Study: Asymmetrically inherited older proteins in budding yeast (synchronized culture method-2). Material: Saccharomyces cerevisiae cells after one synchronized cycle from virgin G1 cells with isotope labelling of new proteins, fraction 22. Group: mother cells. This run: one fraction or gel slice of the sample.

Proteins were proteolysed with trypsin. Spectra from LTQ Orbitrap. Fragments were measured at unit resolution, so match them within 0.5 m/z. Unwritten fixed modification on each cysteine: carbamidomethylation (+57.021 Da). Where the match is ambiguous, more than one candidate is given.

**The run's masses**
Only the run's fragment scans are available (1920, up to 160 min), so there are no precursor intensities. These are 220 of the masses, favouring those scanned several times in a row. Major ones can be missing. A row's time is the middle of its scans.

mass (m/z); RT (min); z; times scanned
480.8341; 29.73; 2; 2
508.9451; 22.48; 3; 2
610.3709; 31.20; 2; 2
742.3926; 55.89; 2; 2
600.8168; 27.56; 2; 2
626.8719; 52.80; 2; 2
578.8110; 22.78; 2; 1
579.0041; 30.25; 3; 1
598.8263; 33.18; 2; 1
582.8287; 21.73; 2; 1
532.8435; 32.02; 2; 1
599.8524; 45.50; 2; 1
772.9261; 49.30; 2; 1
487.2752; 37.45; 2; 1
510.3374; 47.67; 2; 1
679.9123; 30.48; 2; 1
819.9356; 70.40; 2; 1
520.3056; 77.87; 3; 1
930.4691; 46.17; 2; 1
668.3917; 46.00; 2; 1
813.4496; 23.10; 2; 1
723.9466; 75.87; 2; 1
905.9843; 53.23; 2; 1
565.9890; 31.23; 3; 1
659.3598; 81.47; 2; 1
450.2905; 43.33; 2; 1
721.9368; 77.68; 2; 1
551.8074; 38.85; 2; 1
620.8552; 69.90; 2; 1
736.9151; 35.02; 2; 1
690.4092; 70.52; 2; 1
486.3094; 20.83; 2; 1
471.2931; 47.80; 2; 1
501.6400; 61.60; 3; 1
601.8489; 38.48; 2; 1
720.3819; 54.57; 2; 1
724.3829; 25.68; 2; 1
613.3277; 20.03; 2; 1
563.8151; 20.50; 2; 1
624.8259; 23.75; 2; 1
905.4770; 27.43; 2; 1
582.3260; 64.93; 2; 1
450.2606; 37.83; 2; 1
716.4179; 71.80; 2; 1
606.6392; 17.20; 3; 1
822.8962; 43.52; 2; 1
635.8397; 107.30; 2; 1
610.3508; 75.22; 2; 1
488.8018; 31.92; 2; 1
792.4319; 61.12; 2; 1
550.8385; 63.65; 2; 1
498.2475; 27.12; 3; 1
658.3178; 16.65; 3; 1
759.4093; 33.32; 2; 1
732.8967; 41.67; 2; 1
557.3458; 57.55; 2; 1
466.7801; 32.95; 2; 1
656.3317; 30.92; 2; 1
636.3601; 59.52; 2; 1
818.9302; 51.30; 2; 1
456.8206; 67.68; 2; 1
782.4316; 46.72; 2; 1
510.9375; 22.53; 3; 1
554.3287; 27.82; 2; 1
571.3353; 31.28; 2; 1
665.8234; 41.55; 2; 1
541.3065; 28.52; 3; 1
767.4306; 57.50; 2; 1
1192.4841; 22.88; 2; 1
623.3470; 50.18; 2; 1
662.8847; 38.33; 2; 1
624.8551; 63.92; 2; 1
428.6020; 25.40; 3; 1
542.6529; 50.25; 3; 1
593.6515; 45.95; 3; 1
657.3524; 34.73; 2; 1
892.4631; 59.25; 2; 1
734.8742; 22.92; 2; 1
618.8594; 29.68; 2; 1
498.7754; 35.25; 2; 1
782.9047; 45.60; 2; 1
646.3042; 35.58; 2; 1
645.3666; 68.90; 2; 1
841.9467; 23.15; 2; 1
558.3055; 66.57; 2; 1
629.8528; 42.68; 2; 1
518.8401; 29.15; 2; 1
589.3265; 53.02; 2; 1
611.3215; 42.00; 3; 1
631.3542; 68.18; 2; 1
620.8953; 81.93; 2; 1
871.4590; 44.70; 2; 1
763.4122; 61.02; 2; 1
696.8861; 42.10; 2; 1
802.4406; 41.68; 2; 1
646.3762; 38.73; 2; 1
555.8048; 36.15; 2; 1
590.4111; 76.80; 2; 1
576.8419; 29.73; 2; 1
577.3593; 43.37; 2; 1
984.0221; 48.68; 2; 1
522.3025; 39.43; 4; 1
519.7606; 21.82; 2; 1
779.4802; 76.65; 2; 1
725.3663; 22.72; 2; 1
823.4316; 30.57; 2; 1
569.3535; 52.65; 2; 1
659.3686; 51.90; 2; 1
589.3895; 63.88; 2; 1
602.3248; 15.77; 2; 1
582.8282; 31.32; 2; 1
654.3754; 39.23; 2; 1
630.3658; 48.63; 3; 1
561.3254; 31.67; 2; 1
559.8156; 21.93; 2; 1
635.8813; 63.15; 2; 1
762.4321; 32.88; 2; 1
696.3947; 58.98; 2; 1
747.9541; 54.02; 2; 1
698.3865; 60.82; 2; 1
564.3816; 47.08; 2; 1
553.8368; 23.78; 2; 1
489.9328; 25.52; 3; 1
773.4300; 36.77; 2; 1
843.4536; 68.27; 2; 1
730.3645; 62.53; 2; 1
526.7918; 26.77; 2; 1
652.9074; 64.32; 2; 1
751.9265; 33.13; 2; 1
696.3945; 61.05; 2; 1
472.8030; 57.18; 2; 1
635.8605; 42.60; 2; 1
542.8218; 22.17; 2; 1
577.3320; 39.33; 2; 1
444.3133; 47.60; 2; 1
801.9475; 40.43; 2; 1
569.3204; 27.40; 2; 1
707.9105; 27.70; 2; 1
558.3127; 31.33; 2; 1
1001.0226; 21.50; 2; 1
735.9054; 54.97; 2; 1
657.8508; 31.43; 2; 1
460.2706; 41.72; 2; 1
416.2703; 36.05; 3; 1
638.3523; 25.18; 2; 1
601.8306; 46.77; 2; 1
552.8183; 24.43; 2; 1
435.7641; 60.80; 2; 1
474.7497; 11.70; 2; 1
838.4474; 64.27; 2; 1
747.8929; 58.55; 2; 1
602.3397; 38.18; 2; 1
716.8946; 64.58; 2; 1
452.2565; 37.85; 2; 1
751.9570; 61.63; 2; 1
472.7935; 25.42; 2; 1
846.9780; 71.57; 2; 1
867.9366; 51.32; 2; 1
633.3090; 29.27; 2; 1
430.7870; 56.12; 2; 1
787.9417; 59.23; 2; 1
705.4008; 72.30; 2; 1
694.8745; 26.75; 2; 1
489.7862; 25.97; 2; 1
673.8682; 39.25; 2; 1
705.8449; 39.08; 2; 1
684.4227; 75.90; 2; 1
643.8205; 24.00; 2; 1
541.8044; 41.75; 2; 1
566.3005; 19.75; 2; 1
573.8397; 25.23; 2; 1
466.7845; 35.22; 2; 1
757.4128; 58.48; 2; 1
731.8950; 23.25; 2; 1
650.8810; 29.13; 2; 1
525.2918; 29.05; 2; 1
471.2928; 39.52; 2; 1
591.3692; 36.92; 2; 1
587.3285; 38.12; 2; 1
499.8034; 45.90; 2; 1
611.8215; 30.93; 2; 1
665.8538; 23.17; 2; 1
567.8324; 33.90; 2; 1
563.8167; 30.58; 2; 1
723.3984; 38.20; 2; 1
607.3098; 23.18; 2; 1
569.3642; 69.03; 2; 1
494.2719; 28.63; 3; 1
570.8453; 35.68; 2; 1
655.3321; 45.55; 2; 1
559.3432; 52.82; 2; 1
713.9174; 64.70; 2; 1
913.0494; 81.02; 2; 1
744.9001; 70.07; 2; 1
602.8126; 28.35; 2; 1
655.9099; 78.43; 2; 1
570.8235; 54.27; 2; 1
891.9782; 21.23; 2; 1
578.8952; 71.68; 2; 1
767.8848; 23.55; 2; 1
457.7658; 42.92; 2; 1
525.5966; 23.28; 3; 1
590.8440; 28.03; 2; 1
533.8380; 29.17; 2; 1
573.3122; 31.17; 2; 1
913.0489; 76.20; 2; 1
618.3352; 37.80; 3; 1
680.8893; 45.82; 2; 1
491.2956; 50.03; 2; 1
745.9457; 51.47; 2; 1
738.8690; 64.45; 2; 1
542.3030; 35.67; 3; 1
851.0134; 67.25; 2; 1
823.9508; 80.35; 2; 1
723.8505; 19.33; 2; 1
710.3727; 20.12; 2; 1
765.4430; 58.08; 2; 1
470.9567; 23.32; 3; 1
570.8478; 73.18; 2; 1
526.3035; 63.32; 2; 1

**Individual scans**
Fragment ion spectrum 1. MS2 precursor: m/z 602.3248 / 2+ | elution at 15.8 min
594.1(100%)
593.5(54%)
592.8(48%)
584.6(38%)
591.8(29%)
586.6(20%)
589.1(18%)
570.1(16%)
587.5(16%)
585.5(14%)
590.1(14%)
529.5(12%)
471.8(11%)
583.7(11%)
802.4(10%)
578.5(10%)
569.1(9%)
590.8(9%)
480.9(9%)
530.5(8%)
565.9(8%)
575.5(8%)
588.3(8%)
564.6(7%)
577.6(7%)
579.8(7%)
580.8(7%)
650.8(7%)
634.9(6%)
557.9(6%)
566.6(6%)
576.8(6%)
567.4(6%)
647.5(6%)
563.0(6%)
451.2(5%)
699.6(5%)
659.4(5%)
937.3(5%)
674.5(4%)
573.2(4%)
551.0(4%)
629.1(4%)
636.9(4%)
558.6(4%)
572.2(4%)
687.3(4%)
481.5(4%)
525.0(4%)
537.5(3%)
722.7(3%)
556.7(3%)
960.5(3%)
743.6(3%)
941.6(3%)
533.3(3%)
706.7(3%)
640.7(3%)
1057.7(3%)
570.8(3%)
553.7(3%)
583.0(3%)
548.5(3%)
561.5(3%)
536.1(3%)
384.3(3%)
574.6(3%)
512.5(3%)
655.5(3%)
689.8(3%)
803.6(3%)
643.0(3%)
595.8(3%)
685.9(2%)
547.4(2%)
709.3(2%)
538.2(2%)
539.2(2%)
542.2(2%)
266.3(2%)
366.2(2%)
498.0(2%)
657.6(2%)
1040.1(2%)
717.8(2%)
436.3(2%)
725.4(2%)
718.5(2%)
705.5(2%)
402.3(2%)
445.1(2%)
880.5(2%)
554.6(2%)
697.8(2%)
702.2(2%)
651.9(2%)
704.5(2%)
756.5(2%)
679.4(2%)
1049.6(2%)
Matches:
- QDASPKPYAVK (very likely)
From: Large ribosomal subunit protein eL8B (RPL8B, P29453) (or a close relative)
Annotation:
prec-17^2	594.1
prec-18^2	593.5
b10^2 or y10-18^2	529.5
y7	802.4
y9^2	480.9
y9	960.5
b4-18	384.3

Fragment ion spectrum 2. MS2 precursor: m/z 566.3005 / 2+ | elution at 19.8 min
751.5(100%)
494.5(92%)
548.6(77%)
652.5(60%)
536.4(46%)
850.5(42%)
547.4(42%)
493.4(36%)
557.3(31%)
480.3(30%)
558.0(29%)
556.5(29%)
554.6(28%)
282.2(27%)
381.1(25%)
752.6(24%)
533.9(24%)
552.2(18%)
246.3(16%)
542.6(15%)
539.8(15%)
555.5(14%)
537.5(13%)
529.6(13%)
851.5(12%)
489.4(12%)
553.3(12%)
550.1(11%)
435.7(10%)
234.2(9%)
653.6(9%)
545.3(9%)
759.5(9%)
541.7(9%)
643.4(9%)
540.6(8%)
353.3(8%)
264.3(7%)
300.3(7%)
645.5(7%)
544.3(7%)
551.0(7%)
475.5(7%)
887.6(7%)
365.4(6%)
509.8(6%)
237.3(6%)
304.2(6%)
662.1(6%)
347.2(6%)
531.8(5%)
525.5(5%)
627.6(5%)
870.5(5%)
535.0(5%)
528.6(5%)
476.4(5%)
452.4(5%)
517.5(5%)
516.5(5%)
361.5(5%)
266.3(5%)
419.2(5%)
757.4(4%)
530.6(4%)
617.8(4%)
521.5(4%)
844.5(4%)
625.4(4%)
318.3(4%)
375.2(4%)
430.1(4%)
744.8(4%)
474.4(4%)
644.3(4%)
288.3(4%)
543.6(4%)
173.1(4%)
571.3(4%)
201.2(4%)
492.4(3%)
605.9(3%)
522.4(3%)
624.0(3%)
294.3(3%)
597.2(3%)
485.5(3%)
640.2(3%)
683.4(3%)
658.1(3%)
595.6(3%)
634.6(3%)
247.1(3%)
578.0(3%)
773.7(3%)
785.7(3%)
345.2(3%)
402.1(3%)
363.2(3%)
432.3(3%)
Matches:
- GSHVVYNSIR (near certain)
From: ATP-dependent 6-phosphofructokinase subunit beta (PFK2, P16862)
Annotation:
y6	751.5
y8^2	494.5
y5	652.5
y7	850.5
prec-18^2	557.3
b5	480.3
b3	282.2
b4	381.1
y6 isotope	752.6
y7 isotope	851.5
y4	489.4
y5 isotope	653.6
b6	643.4
a4	353.3
b7	757.4
b8	844.5
b6-18	625.4
y3	375.2
b6 isotope	644.3
y2	288.3
b4-18	363.2

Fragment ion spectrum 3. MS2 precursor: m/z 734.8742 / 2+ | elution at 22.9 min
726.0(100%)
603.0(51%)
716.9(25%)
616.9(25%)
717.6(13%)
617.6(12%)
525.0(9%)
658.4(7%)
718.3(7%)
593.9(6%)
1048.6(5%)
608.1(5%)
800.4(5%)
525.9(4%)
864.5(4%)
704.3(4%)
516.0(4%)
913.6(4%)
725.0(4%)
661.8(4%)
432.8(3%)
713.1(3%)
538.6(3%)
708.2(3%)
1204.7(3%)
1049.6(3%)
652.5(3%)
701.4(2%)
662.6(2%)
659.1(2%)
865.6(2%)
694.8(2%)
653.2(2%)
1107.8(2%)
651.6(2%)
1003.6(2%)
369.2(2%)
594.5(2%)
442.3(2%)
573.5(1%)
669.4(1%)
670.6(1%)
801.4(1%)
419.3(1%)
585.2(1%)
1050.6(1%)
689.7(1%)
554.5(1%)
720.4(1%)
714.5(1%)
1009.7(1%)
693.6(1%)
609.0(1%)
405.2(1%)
Matches:
- YTPGHIVCVGTHK (near certain)
From: Serine/threonine-protein kinase AKL1 (AKL1, P38080)
Annotation:
prec-18^2	726.0
y11^2	603.0
y7	800.4
y8	913.6
y11	1204.7
y6	701.4
y7 isotope	801.4

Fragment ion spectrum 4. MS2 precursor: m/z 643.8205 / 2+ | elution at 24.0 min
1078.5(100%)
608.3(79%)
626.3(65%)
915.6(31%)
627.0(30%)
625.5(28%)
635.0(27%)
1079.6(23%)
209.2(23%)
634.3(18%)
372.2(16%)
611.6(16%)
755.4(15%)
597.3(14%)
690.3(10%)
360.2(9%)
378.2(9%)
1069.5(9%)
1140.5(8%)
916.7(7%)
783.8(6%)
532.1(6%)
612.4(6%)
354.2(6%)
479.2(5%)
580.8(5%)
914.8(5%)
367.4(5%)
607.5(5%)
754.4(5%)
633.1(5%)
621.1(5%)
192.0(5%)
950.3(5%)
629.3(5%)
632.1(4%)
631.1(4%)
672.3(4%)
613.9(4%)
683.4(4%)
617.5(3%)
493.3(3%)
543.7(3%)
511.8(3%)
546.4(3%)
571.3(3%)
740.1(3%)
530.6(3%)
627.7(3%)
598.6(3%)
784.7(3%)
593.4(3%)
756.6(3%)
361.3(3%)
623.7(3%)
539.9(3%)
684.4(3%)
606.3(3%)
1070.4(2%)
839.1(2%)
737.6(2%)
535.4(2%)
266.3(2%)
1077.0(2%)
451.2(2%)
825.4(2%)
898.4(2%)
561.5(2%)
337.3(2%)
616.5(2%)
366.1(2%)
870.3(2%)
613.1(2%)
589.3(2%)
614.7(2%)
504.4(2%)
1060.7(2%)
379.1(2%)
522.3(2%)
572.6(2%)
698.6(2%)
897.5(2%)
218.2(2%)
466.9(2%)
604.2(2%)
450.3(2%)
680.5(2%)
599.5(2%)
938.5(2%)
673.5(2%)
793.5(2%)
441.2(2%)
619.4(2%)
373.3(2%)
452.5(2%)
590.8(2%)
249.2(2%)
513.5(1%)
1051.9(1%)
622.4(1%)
Matches:
- AHYCGTPYLAK[Label:13C(6)] (near certain)
From: Vacuolar protein sorting-associated protein 1 (VPS1, P21576)
Annotation:
y9	1078.5
y10^2	608.3
y8	915.6
prec-18^2	635.0
y9 isotope	1079.6
b2	209.2
b3	372.2
y7	755.4
y5	597.3
b6	690.3
y7^2	378.2
y8 isotope	916.7
b4	532.1
b3-18	354.2
b8	950.3
b6-18	672.3
b5-18	571.3
y7 isotope	756.6
y8-17	898.4
y3	337.3
b3 isotope	373.3

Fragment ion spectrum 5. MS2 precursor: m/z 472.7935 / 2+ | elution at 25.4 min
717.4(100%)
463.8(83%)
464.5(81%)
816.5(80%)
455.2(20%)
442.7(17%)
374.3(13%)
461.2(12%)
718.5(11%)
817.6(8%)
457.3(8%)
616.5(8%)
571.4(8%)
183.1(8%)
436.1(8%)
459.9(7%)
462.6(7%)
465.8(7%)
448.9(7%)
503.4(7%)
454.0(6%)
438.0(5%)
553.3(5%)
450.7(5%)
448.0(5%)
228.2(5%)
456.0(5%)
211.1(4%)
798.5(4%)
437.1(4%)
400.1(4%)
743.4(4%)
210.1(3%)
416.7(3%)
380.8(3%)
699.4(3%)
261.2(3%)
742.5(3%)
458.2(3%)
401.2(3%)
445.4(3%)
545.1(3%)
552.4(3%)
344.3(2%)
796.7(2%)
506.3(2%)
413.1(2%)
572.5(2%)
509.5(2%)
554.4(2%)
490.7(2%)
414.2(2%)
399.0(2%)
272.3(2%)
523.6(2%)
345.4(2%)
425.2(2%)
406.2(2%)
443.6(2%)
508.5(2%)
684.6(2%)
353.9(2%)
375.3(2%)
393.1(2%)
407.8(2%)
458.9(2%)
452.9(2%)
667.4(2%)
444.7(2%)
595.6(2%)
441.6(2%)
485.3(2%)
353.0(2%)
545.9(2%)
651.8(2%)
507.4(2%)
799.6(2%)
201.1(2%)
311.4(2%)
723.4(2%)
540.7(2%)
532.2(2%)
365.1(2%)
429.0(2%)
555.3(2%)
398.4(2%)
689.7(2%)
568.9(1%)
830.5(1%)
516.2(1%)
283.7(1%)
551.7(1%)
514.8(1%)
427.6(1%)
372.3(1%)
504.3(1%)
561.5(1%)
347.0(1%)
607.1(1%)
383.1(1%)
Matches:
- KVTLELGGK (near certain)
From: Potassium-activated aldehyde dehydrogenase, mitochondrial (ALD4, P46367) (or a close relative)
Annotation:
y7	717.4
prec-18^2	463.8
y8	816.5
y4	374.3
y7 isotope	718.5
y8 isotope	817.6
y6	616.5
b5	571.4
y5	503.4
b5-18	553.3
b2	228.2
b2-17	211.1
b2-18	210.1
y7-18	699.4
y3	261.2
b5 isotope	572.5
y4 isotope	375.3
y5 isotope	504.3

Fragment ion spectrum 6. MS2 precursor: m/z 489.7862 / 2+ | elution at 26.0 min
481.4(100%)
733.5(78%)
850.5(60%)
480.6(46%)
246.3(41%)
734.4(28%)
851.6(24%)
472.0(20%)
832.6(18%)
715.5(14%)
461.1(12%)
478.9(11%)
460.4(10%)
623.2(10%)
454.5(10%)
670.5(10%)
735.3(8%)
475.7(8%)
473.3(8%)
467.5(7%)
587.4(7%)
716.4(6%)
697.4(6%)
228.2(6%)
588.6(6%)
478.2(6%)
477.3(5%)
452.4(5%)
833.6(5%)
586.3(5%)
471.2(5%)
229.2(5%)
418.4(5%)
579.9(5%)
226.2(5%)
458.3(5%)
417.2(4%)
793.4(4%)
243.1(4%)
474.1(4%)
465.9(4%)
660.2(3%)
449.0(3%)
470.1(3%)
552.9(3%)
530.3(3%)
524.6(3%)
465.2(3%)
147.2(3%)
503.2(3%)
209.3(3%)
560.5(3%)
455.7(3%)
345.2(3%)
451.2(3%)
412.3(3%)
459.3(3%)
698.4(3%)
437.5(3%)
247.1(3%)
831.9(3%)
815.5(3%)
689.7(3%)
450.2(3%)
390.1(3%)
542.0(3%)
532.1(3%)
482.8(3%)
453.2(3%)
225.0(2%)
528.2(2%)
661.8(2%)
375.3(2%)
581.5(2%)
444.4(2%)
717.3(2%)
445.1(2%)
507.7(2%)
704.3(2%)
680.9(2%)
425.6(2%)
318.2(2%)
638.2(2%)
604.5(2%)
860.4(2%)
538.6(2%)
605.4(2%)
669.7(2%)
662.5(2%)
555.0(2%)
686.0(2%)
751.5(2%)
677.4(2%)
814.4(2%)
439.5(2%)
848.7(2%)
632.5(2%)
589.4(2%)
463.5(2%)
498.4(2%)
Matches:
- KGGIFTEVK (near certain)
From: Ubiquitin-activating enzyme E1 1 (UBA1, P22515)
Annotation:
b7	733.5
y8	850.5
prec-18^2	480.6
y2	246.3
b7 isotope	734.4
y8 isotope	851.6
b8	832.6
b7-18	715.5
y5	623.2
b6-17	587.4
b3-17	226.2
b3	243.1
y1	147.2
b8-17	815.5
y3	375.3
b6	604.5

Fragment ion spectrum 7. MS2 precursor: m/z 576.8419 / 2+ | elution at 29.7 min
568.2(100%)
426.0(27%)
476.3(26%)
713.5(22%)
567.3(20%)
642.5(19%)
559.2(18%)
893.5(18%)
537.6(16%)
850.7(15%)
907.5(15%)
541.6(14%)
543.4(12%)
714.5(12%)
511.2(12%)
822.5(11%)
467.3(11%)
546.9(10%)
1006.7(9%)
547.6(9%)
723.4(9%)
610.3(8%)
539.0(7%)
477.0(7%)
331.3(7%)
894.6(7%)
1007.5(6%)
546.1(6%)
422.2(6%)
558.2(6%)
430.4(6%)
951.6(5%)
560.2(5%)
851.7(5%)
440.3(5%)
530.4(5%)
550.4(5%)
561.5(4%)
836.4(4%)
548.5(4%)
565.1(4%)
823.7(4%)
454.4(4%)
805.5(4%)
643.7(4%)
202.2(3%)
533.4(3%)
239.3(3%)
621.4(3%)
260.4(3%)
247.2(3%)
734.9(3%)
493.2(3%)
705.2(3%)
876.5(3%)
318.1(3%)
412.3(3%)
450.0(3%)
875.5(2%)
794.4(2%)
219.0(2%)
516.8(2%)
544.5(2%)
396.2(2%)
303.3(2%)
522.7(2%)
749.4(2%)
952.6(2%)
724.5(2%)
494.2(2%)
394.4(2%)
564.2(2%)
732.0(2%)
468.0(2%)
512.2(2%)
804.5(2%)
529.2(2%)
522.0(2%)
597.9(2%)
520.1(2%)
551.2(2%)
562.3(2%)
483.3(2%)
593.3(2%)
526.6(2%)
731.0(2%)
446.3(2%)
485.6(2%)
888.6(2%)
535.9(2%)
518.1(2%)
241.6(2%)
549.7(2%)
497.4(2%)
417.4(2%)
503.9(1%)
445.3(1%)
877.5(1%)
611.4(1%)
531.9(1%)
Matches:
- SNTHAVLVALK (near certain)
From: Proteasome subunit alpha type-6 (PRE5, P40302)
Annotation:
prec-18^2	568.2
y8^2	426.0
y9^2	476.3
y7	713.5
y6	642.5
b9	893.5
y8	850.7
y5	543.4
y7 isotope	714.5
b5	511.2
b8	822.5
b10	1006.7
b7	723.4
b6	610.3
y3	331.3
b9 isotope	894.6
b10 isotope	1007.5
b4-18	422.2
y4	430.4
y9	951.6
y8 isotope	851.7
b4	440.3
b8 isotope	823.7
b8-17	805.5
y6 isotope	643.7
b2	202.2
y10^2	533.4
y2	260.4
b5-18	493.2
b9-17	876.5
b9-18	875.5
y5 isotope	544.5
y9 isotope	952.6
b7 isotope	724.5
b5 isotope	512.2
b9-17 isotope	877.5
b6 isotope	611.4

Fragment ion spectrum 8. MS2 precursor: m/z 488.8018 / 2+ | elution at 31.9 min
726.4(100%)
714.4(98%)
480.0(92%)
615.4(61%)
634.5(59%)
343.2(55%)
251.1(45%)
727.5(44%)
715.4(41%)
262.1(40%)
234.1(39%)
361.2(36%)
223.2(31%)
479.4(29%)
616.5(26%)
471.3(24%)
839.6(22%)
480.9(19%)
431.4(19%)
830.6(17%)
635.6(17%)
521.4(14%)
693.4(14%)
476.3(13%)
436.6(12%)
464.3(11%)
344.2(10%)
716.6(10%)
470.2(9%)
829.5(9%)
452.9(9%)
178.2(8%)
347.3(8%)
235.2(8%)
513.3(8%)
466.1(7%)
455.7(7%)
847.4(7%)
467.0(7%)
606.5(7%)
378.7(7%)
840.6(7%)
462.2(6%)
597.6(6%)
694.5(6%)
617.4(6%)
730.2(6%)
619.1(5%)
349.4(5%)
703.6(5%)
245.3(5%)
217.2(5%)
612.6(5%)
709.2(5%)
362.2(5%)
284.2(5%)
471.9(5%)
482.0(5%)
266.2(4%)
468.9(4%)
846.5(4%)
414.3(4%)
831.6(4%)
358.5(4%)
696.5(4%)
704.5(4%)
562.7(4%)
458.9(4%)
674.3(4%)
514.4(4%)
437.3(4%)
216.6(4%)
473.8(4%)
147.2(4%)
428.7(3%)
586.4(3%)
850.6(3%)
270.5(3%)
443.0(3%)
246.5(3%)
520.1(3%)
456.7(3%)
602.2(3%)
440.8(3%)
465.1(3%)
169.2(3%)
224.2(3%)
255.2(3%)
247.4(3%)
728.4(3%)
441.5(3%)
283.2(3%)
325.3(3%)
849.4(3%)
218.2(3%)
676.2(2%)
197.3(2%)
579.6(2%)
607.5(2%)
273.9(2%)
Matches:
- HINVGIPVK (near certain)
From: 5'-3' exoribonuclease 1 (XRN1, P22147)
Annotation:
y7	726.4
prec-18^2	480.0
b6	634.5
y3	343.2
b2	251.1
y7 isotope	727.5
a2	223.2
y8	839.6
b8	830.6
b6 isotope	635.6
b5	521.4
b4	464.3
b3-18	347.3
y8 isotope	840.6
b8 isotope	831.6
y1	147.2

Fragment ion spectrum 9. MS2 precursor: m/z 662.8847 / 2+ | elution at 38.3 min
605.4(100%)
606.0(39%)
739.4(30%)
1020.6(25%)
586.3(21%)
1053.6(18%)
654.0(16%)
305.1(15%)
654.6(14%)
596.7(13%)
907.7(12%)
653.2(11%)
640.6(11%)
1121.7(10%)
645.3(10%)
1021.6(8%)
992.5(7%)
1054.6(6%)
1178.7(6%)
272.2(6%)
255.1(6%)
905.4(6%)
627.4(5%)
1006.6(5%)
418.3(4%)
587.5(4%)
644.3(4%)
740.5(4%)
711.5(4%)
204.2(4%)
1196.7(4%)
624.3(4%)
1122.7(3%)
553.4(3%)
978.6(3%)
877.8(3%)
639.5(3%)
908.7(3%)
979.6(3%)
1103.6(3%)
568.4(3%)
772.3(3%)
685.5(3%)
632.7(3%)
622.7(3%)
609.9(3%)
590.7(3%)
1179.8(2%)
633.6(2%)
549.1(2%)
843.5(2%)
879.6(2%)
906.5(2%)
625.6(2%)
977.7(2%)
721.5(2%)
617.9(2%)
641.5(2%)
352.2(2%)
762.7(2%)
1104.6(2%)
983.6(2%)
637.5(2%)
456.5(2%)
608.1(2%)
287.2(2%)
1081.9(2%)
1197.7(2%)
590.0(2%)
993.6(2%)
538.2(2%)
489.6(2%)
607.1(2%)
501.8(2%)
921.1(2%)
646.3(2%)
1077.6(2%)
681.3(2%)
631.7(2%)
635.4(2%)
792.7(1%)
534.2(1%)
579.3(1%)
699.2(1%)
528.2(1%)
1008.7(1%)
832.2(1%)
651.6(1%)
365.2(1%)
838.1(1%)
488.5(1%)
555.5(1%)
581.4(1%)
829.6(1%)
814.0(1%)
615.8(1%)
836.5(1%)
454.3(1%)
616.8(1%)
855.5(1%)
Matches:
- DRPIASVPAITGK (near certain)
From: Serine/threonine-protein phosphatase 2B catalytic subunit A1 (CNA1, P23287)
Annotation:
y12^2	605.4
b7	739.4
b10	1020.6
y6	586.3
y11	1053.6
prec-18^2	654.0
y3	305.1
y12-18^2	596.7
b9	907.7
b6	640.6
b11	1121.7
b10 isotope	1021.6
y11 isotope	1054.6
b12	1178.7
b2	272.2
b2-17	255.1
y4	418.3
y6 isotope	587.5
b7 isotope	740.5
a7	711.5
y2	204.2
b11 isotope	1122.7
b5	553.4
b9 isotope	908.7
b11-18	1103.6
y6-18	568.4
y7	685.5
b12 isotope	1179.8
y9	843.5
a9	879.6
b6 isotope	641.5

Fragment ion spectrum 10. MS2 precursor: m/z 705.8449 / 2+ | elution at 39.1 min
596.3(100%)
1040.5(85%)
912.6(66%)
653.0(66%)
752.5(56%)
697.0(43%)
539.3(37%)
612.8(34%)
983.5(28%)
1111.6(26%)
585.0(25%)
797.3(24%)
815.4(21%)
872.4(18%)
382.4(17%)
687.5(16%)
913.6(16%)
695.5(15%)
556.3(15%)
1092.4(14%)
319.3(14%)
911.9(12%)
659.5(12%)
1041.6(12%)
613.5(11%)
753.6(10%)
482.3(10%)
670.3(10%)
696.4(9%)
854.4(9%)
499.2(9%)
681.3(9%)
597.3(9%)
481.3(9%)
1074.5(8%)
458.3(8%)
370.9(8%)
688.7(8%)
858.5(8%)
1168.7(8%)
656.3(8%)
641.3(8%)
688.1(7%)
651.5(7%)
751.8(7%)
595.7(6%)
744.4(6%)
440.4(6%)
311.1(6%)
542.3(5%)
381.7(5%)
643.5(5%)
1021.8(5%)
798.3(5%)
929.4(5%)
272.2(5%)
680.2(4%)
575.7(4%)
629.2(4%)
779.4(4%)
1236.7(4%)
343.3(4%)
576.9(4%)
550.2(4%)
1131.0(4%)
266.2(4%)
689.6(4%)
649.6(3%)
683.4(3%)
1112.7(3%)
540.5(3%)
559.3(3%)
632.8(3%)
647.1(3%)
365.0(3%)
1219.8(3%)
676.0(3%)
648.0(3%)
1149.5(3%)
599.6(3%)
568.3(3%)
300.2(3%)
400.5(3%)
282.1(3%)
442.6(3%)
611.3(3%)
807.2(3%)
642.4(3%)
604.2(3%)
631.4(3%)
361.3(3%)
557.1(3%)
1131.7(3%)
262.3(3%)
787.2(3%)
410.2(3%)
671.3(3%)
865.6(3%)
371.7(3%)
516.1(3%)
Matches:
- VSLAGACGVGGYGSR (near certain)
From: Keratin, type II cytoskeletal 5 (KRT5, P13647, Homo sapiens) (or a close relative), a common contaminant
Annotation:
y6	596.3
y11	1040.5
y9	912.6
y8	752.5
prec-18^2	697.0
y5	539.3
y13^2	612.8
y10	983.5
y12	1111.6
b9-18	797.3
b9	815.4
b10	872.4
y9 isotope	913.6
y7	695.5
y12^2	556.3
b12	1092.4
y3	319.3
b7	659.5
y11 isotope	1041.6
y8 isotope	753.6
y4	482.3
b10-18	854.4
b6	499.2
y6 isotope	597.3
b6-18	481.3
b12-18	1074.5
b7-18	641.3
b9-18 isotope	798.3
b11	929.4
a3	272.2
b14	1236.7
a4	343.3
y12 isotope	1112.7
b13	1149.5
b3	300.2
b3-18	282.1
b7-18 isotope	642.4
b13-18	1131.7
y2	262.3
b5-18	410.2

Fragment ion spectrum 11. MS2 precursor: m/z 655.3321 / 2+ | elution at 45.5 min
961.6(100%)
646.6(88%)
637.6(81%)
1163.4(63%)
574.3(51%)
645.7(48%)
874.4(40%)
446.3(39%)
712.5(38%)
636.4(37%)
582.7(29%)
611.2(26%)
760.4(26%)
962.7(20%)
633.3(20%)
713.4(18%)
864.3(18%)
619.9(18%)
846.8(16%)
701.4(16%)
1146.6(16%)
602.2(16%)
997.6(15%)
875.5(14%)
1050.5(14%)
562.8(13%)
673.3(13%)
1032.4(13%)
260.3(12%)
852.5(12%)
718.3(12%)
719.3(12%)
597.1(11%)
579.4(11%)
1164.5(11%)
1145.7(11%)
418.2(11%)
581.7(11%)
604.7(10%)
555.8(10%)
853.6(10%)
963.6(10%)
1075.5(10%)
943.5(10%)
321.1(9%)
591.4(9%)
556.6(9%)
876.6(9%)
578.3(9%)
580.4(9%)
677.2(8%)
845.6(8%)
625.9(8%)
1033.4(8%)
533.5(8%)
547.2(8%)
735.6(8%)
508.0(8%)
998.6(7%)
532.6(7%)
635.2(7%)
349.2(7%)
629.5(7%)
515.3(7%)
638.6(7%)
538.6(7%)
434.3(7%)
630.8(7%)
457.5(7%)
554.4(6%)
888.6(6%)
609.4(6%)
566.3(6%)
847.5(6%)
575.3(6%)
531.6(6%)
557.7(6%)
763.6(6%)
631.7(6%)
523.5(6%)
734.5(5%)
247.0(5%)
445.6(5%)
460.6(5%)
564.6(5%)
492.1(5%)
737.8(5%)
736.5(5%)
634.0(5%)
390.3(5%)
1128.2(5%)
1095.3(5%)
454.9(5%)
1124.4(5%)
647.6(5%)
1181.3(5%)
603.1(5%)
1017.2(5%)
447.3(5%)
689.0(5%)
Matches:
- AGGYSNSVQWIK (near certain)
From: Uncharacterized protein YOL098C (YOL098C, Q12496)
Annotation:
y8	961.6
prec-18^2	646.6
b11	1163.4
y4	574.3
y7	874.4
y3	446.3
y6	760.4
y8 isotope	962.7
b9	864.3
y11^2	619.9
y7 isotope	875.5
b10	1050.5
y9^2	562.8
y5	673.3
b10-18	1032.4
y2	260.3
b8-18	718.3
b11 isotope	1164.5
b11-18	1145.7
b5-18	418.2
y8-18	943.5
a4	321.1
y10^2	591.4
b10-18 isotope	1033.4
b4	349.2
b9-17	847.5
y4 isotope	575.3
y9	1124.4
y3 isotope	447.3

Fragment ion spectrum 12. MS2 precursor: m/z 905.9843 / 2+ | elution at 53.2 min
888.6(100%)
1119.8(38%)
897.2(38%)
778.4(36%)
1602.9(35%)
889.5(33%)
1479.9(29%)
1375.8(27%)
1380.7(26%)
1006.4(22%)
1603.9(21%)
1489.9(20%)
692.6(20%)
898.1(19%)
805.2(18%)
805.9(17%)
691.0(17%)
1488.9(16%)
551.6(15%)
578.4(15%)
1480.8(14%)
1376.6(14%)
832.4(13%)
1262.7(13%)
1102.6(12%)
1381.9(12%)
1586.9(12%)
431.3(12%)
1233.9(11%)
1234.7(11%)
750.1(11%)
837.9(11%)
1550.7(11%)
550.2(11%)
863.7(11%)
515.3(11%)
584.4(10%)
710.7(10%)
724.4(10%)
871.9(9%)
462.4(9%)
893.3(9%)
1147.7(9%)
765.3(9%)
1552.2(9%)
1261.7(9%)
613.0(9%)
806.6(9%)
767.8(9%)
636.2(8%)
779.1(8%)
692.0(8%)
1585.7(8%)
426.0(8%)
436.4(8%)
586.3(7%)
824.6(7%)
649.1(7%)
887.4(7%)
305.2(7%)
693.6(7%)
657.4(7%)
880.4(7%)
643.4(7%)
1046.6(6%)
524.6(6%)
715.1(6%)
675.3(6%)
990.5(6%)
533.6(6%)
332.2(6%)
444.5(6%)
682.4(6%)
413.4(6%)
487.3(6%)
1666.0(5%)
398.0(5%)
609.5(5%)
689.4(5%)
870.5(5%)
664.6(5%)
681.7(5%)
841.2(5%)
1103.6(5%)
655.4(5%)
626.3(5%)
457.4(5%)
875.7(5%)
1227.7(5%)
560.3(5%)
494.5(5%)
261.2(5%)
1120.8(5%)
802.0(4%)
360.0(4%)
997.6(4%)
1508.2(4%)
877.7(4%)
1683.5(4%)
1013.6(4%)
Matches:
- HANLNNTQIINFVANK (near certain)
From: Clathrin heavy chain (CHC1, P22137)
Annotation:
b10	1119.8
prec-18^2	897.2
y14	1602.9
b13	1479.9
y12	1375.8
b12	1380.7
b9	1006.4
y14 isotope	1603.9
y6	692.6
b12^2	691.0
y13	1488.9
y5	578.4
b13 isotope	1480.8
y12 isotope	1376.6
b10-17	1102.6
y4	431.3
b11	1233.9
b14	1550.7
b5	550.2
b8	893.3
y10	1147.7
b7	765.3
y11	1261.7
a6	636.2
b4	436.4
b3-18	305.2
y6 isotope	693.6
y9	1046.6
y6-17	675.3
y3	332.2
y4-18	413.4
b10-17 isotope	1103.6
y2	261.2
b10 isotope	1120.8
y14^2	802.0

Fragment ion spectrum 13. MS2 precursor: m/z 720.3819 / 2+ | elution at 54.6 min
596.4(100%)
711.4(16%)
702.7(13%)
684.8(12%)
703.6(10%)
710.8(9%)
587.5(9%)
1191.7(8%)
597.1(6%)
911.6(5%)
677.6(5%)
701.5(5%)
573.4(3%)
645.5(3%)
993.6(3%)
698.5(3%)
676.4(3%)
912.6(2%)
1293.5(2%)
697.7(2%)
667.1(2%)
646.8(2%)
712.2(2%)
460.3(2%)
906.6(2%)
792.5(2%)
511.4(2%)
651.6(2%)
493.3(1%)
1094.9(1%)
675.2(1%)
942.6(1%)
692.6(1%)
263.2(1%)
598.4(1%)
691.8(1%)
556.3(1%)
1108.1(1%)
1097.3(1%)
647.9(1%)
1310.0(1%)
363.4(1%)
Matches:
- FTPTSNFGQSIIK (near certain)
From: EH domain-containing and endocytosis protein 1 (EDE1, P34216)
Annotation:
y11^2	596.4
prec-18^2	711.4
y11-18^2	587.5
y11	1191.7
y6	645.5
y9	993.6
y12^2	646.8
y4	460.3

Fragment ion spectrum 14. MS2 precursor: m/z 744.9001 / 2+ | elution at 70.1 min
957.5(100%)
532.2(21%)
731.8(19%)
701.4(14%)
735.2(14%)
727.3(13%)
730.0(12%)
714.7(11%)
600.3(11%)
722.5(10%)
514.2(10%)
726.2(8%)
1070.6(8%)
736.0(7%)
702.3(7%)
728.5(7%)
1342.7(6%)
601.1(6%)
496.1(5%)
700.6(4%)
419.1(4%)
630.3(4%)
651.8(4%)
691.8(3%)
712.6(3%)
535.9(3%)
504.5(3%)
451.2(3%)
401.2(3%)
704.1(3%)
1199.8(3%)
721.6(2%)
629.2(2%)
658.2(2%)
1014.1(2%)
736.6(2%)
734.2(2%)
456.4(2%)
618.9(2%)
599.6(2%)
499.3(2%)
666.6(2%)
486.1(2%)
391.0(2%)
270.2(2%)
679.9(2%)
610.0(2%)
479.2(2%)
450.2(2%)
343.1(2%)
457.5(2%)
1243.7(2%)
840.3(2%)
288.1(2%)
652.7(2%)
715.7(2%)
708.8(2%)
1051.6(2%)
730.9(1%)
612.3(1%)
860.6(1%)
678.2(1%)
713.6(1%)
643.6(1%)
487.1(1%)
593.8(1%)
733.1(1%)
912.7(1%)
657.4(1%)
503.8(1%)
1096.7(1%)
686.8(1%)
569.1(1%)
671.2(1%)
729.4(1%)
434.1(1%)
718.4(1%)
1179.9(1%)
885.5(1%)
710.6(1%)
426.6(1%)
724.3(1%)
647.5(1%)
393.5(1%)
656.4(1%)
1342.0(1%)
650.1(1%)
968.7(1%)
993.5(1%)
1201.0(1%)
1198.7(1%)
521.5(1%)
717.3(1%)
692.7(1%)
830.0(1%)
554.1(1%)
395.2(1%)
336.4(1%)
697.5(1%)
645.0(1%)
Matches:
- SSLMIPNPQQFVK (near certain)
From: Very-long-chain 3-oxoacyl-CoA reductase (IFA38, P38286) (or a close relative)
Annotation:
y8	957.5
b5	532.2
y12^2	701.4
b5-18	514.2
b7-17	726.2
y9	1070.6
b12	1342.7
b4	419.1
y9^2	535.9
b4-18	401.2
b6	629.2

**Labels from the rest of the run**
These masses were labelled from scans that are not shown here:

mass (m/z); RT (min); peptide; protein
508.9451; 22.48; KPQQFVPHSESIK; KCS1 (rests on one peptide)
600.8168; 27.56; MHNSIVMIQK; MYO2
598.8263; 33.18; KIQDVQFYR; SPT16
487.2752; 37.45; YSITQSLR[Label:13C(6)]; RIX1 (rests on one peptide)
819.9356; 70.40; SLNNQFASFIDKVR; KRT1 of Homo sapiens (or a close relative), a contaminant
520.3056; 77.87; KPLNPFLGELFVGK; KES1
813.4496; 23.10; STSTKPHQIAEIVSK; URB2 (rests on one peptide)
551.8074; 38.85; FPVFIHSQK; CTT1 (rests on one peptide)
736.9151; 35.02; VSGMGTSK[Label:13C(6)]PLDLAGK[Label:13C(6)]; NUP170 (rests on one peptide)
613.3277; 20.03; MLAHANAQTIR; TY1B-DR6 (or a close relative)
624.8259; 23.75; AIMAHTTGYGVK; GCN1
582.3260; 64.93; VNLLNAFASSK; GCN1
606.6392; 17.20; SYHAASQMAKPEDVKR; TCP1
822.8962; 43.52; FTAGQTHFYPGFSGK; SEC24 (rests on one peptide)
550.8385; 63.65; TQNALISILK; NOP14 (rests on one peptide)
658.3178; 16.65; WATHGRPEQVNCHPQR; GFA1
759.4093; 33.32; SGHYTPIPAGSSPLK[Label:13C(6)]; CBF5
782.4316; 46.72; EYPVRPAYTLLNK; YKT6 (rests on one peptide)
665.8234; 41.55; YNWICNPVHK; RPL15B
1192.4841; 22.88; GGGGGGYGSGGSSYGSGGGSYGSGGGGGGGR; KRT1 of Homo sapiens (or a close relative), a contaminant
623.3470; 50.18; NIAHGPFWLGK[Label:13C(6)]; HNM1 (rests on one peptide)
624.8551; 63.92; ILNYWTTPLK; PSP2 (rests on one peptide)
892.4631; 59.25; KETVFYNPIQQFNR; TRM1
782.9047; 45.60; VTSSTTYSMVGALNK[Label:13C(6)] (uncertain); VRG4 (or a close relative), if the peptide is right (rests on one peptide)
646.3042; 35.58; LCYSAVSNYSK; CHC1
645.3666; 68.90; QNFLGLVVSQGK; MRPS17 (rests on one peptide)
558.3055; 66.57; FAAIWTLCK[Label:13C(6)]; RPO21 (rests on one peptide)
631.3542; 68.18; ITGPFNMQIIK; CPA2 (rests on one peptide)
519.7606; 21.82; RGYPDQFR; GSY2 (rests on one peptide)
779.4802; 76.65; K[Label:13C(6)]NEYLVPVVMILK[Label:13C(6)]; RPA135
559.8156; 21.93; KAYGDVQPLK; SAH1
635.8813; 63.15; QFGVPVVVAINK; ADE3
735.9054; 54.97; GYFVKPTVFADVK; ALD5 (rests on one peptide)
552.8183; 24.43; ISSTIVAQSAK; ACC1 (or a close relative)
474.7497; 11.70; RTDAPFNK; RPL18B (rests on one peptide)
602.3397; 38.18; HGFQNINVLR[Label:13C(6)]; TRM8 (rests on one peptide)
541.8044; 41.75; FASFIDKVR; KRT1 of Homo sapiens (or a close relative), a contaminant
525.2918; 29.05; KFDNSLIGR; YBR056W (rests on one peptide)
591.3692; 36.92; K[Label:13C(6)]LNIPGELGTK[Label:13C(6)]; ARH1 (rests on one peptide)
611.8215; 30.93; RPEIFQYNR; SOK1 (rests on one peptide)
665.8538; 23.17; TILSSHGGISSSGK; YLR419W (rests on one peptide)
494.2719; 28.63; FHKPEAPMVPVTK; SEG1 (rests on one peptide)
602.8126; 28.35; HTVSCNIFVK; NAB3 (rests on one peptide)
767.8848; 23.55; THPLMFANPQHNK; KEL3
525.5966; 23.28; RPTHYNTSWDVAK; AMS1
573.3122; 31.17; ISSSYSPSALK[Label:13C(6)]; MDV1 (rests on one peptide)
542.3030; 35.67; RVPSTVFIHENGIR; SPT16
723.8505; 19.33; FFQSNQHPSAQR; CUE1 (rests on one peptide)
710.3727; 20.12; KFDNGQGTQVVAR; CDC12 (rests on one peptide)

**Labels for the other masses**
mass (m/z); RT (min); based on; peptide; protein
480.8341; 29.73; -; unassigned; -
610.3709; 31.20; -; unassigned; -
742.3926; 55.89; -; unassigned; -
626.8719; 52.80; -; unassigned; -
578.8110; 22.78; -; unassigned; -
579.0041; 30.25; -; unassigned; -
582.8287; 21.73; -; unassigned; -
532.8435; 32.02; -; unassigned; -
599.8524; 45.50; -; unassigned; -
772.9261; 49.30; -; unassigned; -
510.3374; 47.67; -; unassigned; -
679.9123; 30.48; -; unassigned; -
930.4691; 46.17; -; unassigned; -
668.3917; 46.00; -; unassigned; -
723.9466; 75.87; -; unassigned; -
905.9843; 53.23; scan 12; HANLNNTQIINFVANK; CHC1
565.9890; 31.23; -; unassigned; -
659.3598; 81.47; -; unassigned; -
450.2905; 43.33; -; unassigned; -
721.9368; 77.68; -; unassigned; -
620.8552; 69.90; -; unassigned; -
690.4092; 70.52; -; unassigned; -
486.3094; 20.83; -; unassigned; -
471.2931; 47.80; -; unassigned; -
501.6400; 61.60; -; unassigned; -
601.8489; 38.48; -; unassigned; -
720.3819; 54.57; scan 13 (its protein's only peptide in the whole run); FTPTSNFGQSIIK; EDE1 (rests on one peptide)
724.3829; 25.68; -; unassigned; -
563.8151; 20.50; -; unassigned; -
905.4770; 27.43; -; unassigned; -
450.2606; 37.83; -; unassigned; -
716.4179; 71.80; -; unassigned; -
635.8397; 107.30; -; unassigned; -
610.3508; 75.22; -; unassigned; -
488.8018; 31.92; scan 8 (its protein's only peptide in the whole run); HINVGIPVK; XRN1 (rests on one peptide)
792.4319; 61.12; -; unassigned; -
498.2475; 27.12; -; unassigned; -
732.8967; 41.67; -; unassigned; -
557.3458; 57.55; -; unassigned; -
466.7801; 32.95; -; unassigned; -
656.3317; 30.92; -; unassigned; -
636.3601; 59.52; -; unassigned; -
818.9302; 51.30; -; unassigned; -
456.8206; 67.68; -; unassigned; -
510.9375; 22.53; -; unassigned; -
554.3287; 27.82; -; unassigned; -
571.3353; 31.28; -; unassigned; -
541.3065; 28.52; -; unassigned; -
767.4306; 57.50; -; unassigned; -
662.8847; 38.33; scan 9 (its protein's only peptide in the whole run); DRPIASVPAITGK; CNA1 (rests on one peptide)
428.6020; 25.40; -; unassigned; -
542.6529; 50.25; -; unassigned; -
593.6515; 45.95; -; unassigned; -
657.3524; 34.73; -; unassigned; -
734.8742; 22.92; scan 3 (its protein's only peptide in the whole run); YTPGHIVCVGTHK; AKL1 (rests on one peptide)
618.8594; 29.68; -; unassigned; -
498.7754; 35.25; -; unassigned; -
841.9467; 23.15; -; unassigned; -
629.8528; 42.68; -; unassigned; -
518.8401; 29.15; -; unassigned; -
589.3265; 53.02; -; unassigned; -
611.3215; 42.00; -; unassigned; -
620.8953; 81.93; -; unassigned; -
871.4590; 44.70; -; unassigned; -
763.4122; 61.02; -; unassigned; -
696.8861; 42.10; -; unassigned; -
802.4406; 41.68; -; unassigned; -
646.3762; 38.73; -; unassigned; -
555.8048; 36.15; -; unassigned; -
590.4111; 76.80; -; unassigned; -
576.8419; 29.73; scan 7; SNTHAVLVALK; PRE5
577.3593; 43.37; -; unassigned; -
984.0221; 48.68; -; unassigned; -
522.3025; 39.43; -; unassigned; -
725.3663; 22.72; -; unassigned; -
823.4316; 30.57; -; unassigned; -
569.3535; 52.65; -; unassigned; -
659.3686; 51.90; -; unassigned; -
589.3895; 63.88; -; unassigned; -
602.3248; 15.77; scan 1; QDASPKPYAVK; RPL8B (or a close relative)
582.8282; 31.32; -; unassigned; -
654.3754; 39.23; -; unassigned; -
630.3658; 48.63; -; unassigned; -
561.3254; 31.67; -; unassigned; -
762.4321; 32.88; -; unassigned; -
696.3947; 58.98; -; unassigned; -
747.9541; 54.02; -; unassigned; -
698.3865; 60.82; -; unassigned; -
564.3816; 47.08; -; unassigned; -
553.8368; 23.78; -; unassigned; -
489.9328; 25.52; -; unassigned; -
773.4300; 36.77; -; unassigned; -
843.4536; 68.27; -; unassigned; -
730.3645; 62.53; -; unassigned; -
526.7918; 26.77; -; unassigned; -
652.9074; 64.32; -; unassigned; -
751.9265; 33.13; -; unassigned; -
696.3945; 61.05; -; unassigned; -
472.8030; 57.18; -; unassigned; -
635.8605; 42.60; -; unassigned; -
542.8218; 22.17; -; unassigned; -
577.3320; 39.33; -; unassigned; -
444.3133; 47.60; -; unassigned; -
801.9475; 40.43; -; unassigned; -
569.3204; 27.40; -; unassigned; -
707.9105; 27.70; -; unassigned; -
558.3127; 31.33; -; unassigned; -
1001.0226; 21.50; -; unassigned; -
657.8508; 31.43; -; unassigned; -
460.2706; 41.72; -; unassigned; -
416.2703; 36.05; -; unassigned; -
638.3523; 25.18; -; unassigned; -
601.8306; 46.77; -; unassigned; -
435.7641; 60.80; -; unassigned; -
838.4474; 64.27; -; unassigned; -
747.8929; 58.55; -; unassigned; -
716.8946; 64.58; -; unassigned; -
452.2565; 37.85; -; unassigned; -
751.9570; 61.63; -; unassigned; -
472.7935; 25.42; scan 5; KVTLELGGK; ALD4 (or a close relative)
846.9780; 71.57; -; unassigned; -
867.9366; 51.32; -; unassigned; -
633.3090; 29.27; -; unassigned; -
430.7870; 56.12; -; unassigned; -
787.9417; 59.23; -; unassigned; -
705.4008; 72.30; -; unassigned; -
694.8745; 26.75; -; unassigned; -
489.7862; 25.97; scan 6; KGGIFTEVK; UBA1
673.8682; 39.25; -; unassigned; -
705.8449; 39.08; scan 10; VSLAGACGVGGYGSR; KRT5 of Homo sapiens (or a close relative), a contaminant
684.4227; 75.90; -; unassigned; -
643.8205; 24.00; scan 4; AHYCGTPYLAK[Label:13C(6)]; VPS1
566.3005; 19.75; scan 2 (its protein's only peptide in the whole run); GSHVVYNSIR; PFK2 (rests on one peptide)
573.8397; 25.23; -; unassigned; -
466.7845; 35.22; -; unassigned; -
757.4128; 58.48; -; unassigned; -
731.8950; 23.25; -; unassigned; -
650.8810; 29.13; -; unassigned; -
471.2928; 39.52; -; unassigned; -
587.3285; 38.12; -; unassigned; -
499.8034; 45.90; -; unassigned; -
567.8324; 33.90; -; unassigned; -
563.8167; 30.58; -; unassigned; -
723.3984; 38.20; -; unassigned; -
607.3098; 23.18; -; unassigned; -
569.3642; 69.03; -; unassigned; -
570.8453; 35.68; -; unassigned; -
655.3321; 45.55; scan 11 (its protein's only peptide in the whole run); AGGYSNSVQWIK; YOL098C (rests on one peptide)
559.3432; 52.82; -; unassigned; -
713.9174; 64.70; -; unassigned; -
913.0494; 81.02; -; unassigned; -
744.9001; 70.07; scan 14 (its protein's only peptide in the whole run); SSLMIPNPQQFVK; IFA38 (or a close relative) (rests on one peptide)
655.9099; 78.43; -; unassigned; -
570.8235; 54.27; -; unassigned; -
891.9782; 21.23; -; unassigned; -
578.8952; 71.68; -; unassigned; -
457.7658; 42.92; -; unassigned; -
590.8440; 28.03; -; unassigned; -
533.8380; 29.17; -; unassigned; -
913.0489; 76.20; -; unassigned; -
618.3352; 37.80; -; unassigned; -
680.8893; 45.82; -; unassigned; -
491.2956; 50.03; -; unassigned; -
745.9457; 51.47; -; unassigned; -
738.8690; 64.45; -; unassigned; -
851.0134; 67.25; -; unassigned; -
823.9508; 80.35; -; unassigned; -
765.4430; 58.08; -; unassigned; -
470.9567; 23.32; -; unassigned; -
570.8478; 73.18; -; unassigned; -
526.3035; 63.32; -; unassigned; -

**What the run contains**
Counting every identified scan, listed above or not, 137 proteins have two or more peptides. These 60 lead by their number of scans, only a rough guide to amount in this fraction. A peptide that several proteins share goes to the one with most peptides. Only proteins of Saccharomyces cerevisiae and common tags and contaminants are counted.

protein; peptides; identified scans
Elongation factor 1-alpha (TEF1, P02994); 3; 58
Pyruvate kinase 1 (CDC19, P00549); 2; 58
Glyceraldehyde-3-phosphate dehydrogenase 3 (TDH3, P00359) (or a close relative); 2; 47
Alcohol dehydrogenase 1 (ADH1, P00330); 2; 42
Pyruvate decarboxylase isozyme 1 (PDC1, P06169); 3; 33
Triosephosphate isomerase (TPI1, P00942); 2; 13
Fructose-bisphosphate aldolase (FBA1, P14540); 3; 9
Fatty acid synthase subunit beta (FAS1, P07149); 7; 7
Nucleoporin NSP1 (NSP1, P14907); 6; 6
Multifunctional protein URA2 (URA2, P07259); 6; 6
Polyadenylate-binding protein, cytoplasmic and nuclear (PAB1, P04147); 5; 6
Keratin, type II cytoskeletal 1 (KRT1, P04264, Homo sapiens), a common contaminant; 5; 6
Elongation factor 3A (YEF3, P16521); 3; 6
Small ribosomal subunit protein uS13A (RPS18A, P0CX55); 3; 6
Small ribosomal subunit protein uS15 (RPS13, P05756); 2; 6
Acetyl-CoA carboxylase (ACC1, Q00955); 5; 5
Small ribosomal subunit protein uS17A (RPS11A, P0CX47); 5; 5
Large ribosomal subunit protein eL8B (RPL8B, P29453); 5; 5
Vacuolar protein sorting-associated protein 1 (VPS1, P21576); 4; 4
Small ribosomal subunit protein uS7 (RPS5, P26783); 4; 4
Potassium-activated aldehyde dehydrogenase, mitochondrial (ALD4, P46367); 4; 4
Large ribosomal subunit protein uL4A (RPL4A, P10664); 3; 4
Malate dehydrogenase, mitochondrial (MDH1, P17505); 3; 4
Small ribosomal subunit protein eS17B (RPS17B, P14127) (or a close relative); 3; 4
5-methyltetrahydropteroyltriglutamate--homocysteine methyltransferase (MET6, P05694); 3; 4
Large ribosomal subunit protein uL3 (RPL3, P14126); 3; 4
Magnesium-activated aldehyde dehydrogenase, cytosolic (ALD6, P54115); 3; 4
Glycerol-1-phosphate phosphohydrolase 1 (GPP1, P41277); 3; 4
Peptidyl-prolyl cis-trans isomerase (CPR1, P14832); 2; 4
Transposon Ty1-DR6 Gag-Pol polyprotein (TY1B-DR6, P0C2I3) (or a close relative); 3; 3
Acetyl-coenzyme A synthetase 1 (ACS1, Q01574); 3; 3
Fatty acid synthase subunit alpha (FAS2, P19097); 3; 3
Large ribosomal subunit protein uL2B (RPL2B, P0CX46); 3; 3
Nuclear segregation protein BFR1 (BFR1, P38934); 3; 3
eIF-2-alpha kinase activator GCN1 (GCN1, P33892); 3; 3
tRNA (guanine(26)-N(2))-dimethyltransferase, mitochondrial (TRM1, P15565); 3; 3
Heat shock protein 104 (HSP104, P31539); 3; 3
Aspartate--tRNA ligase, cytoplasmic (DPS1, P04802); 3; 3
Anthranilate synthase component 1 (TRP2, P00899); 3; 3
Putative proline--tRNA ligase YHR020W (YHR020W, P38708); 3; 3
Adenosylhomocysteinase (SAH1, P39954); 3; 3
FACT complex subunit SPT16 (SPT16, P32558); 3; 3
Ubiquitin-activating enzyme E1 1 (UBA1, P22515); 3; 3
DNA-directed RNA polymerase I subunit RPA135 (RPA135, P22138); 3; 3
Isoleucine--tRNA ligase, cytoplasmic (ILS1, P09436); 3; 3
Glutamate--tRNA ligase, cytoplasmic (GUS1, P46655); 3; 3
Protein SCP160 (SCP160, P06105); 3; 3
Oxysterol-binding protein homolog 4 (KES1, P35844); 2; 3
Small ribosomal subunit protein uS2B (RPS0B, P46654) (or a close relative); 2; 3
Plasma membrane ATPase 1 (PMA1, P05030); 2; 3
Kelch repeat-containing protein 3 (KEL3, Q08979); 2; 3
Elongation factor 2 (EFT1, P32324); 2; 3
Small ribosomal subunit protein uS8A (RPS22A, P0C0W1) (or a close relative); 2; 3
Small COPII coat GTPase SAR1 (SAR1, P20606); 2; 3
Transcriptional modulator WTM1 (WTM1, Q12363); 2; 3
Multisite-specific tRNA:(cytosine-C(5))-methyltransferase (NCL1, P38205); 2; 3
Phosphoglycerate mutase 1 (GPM1, P00950); 2; 3
Non-selective voltage-gated ion channel 1 (POR1, P04840); 2; 3
Dihydrolipoyl dehydrogenase, mitochondrial (LPD1, P09624); 2; 3
Myosin-2 (MYO2, P19524); 2; 3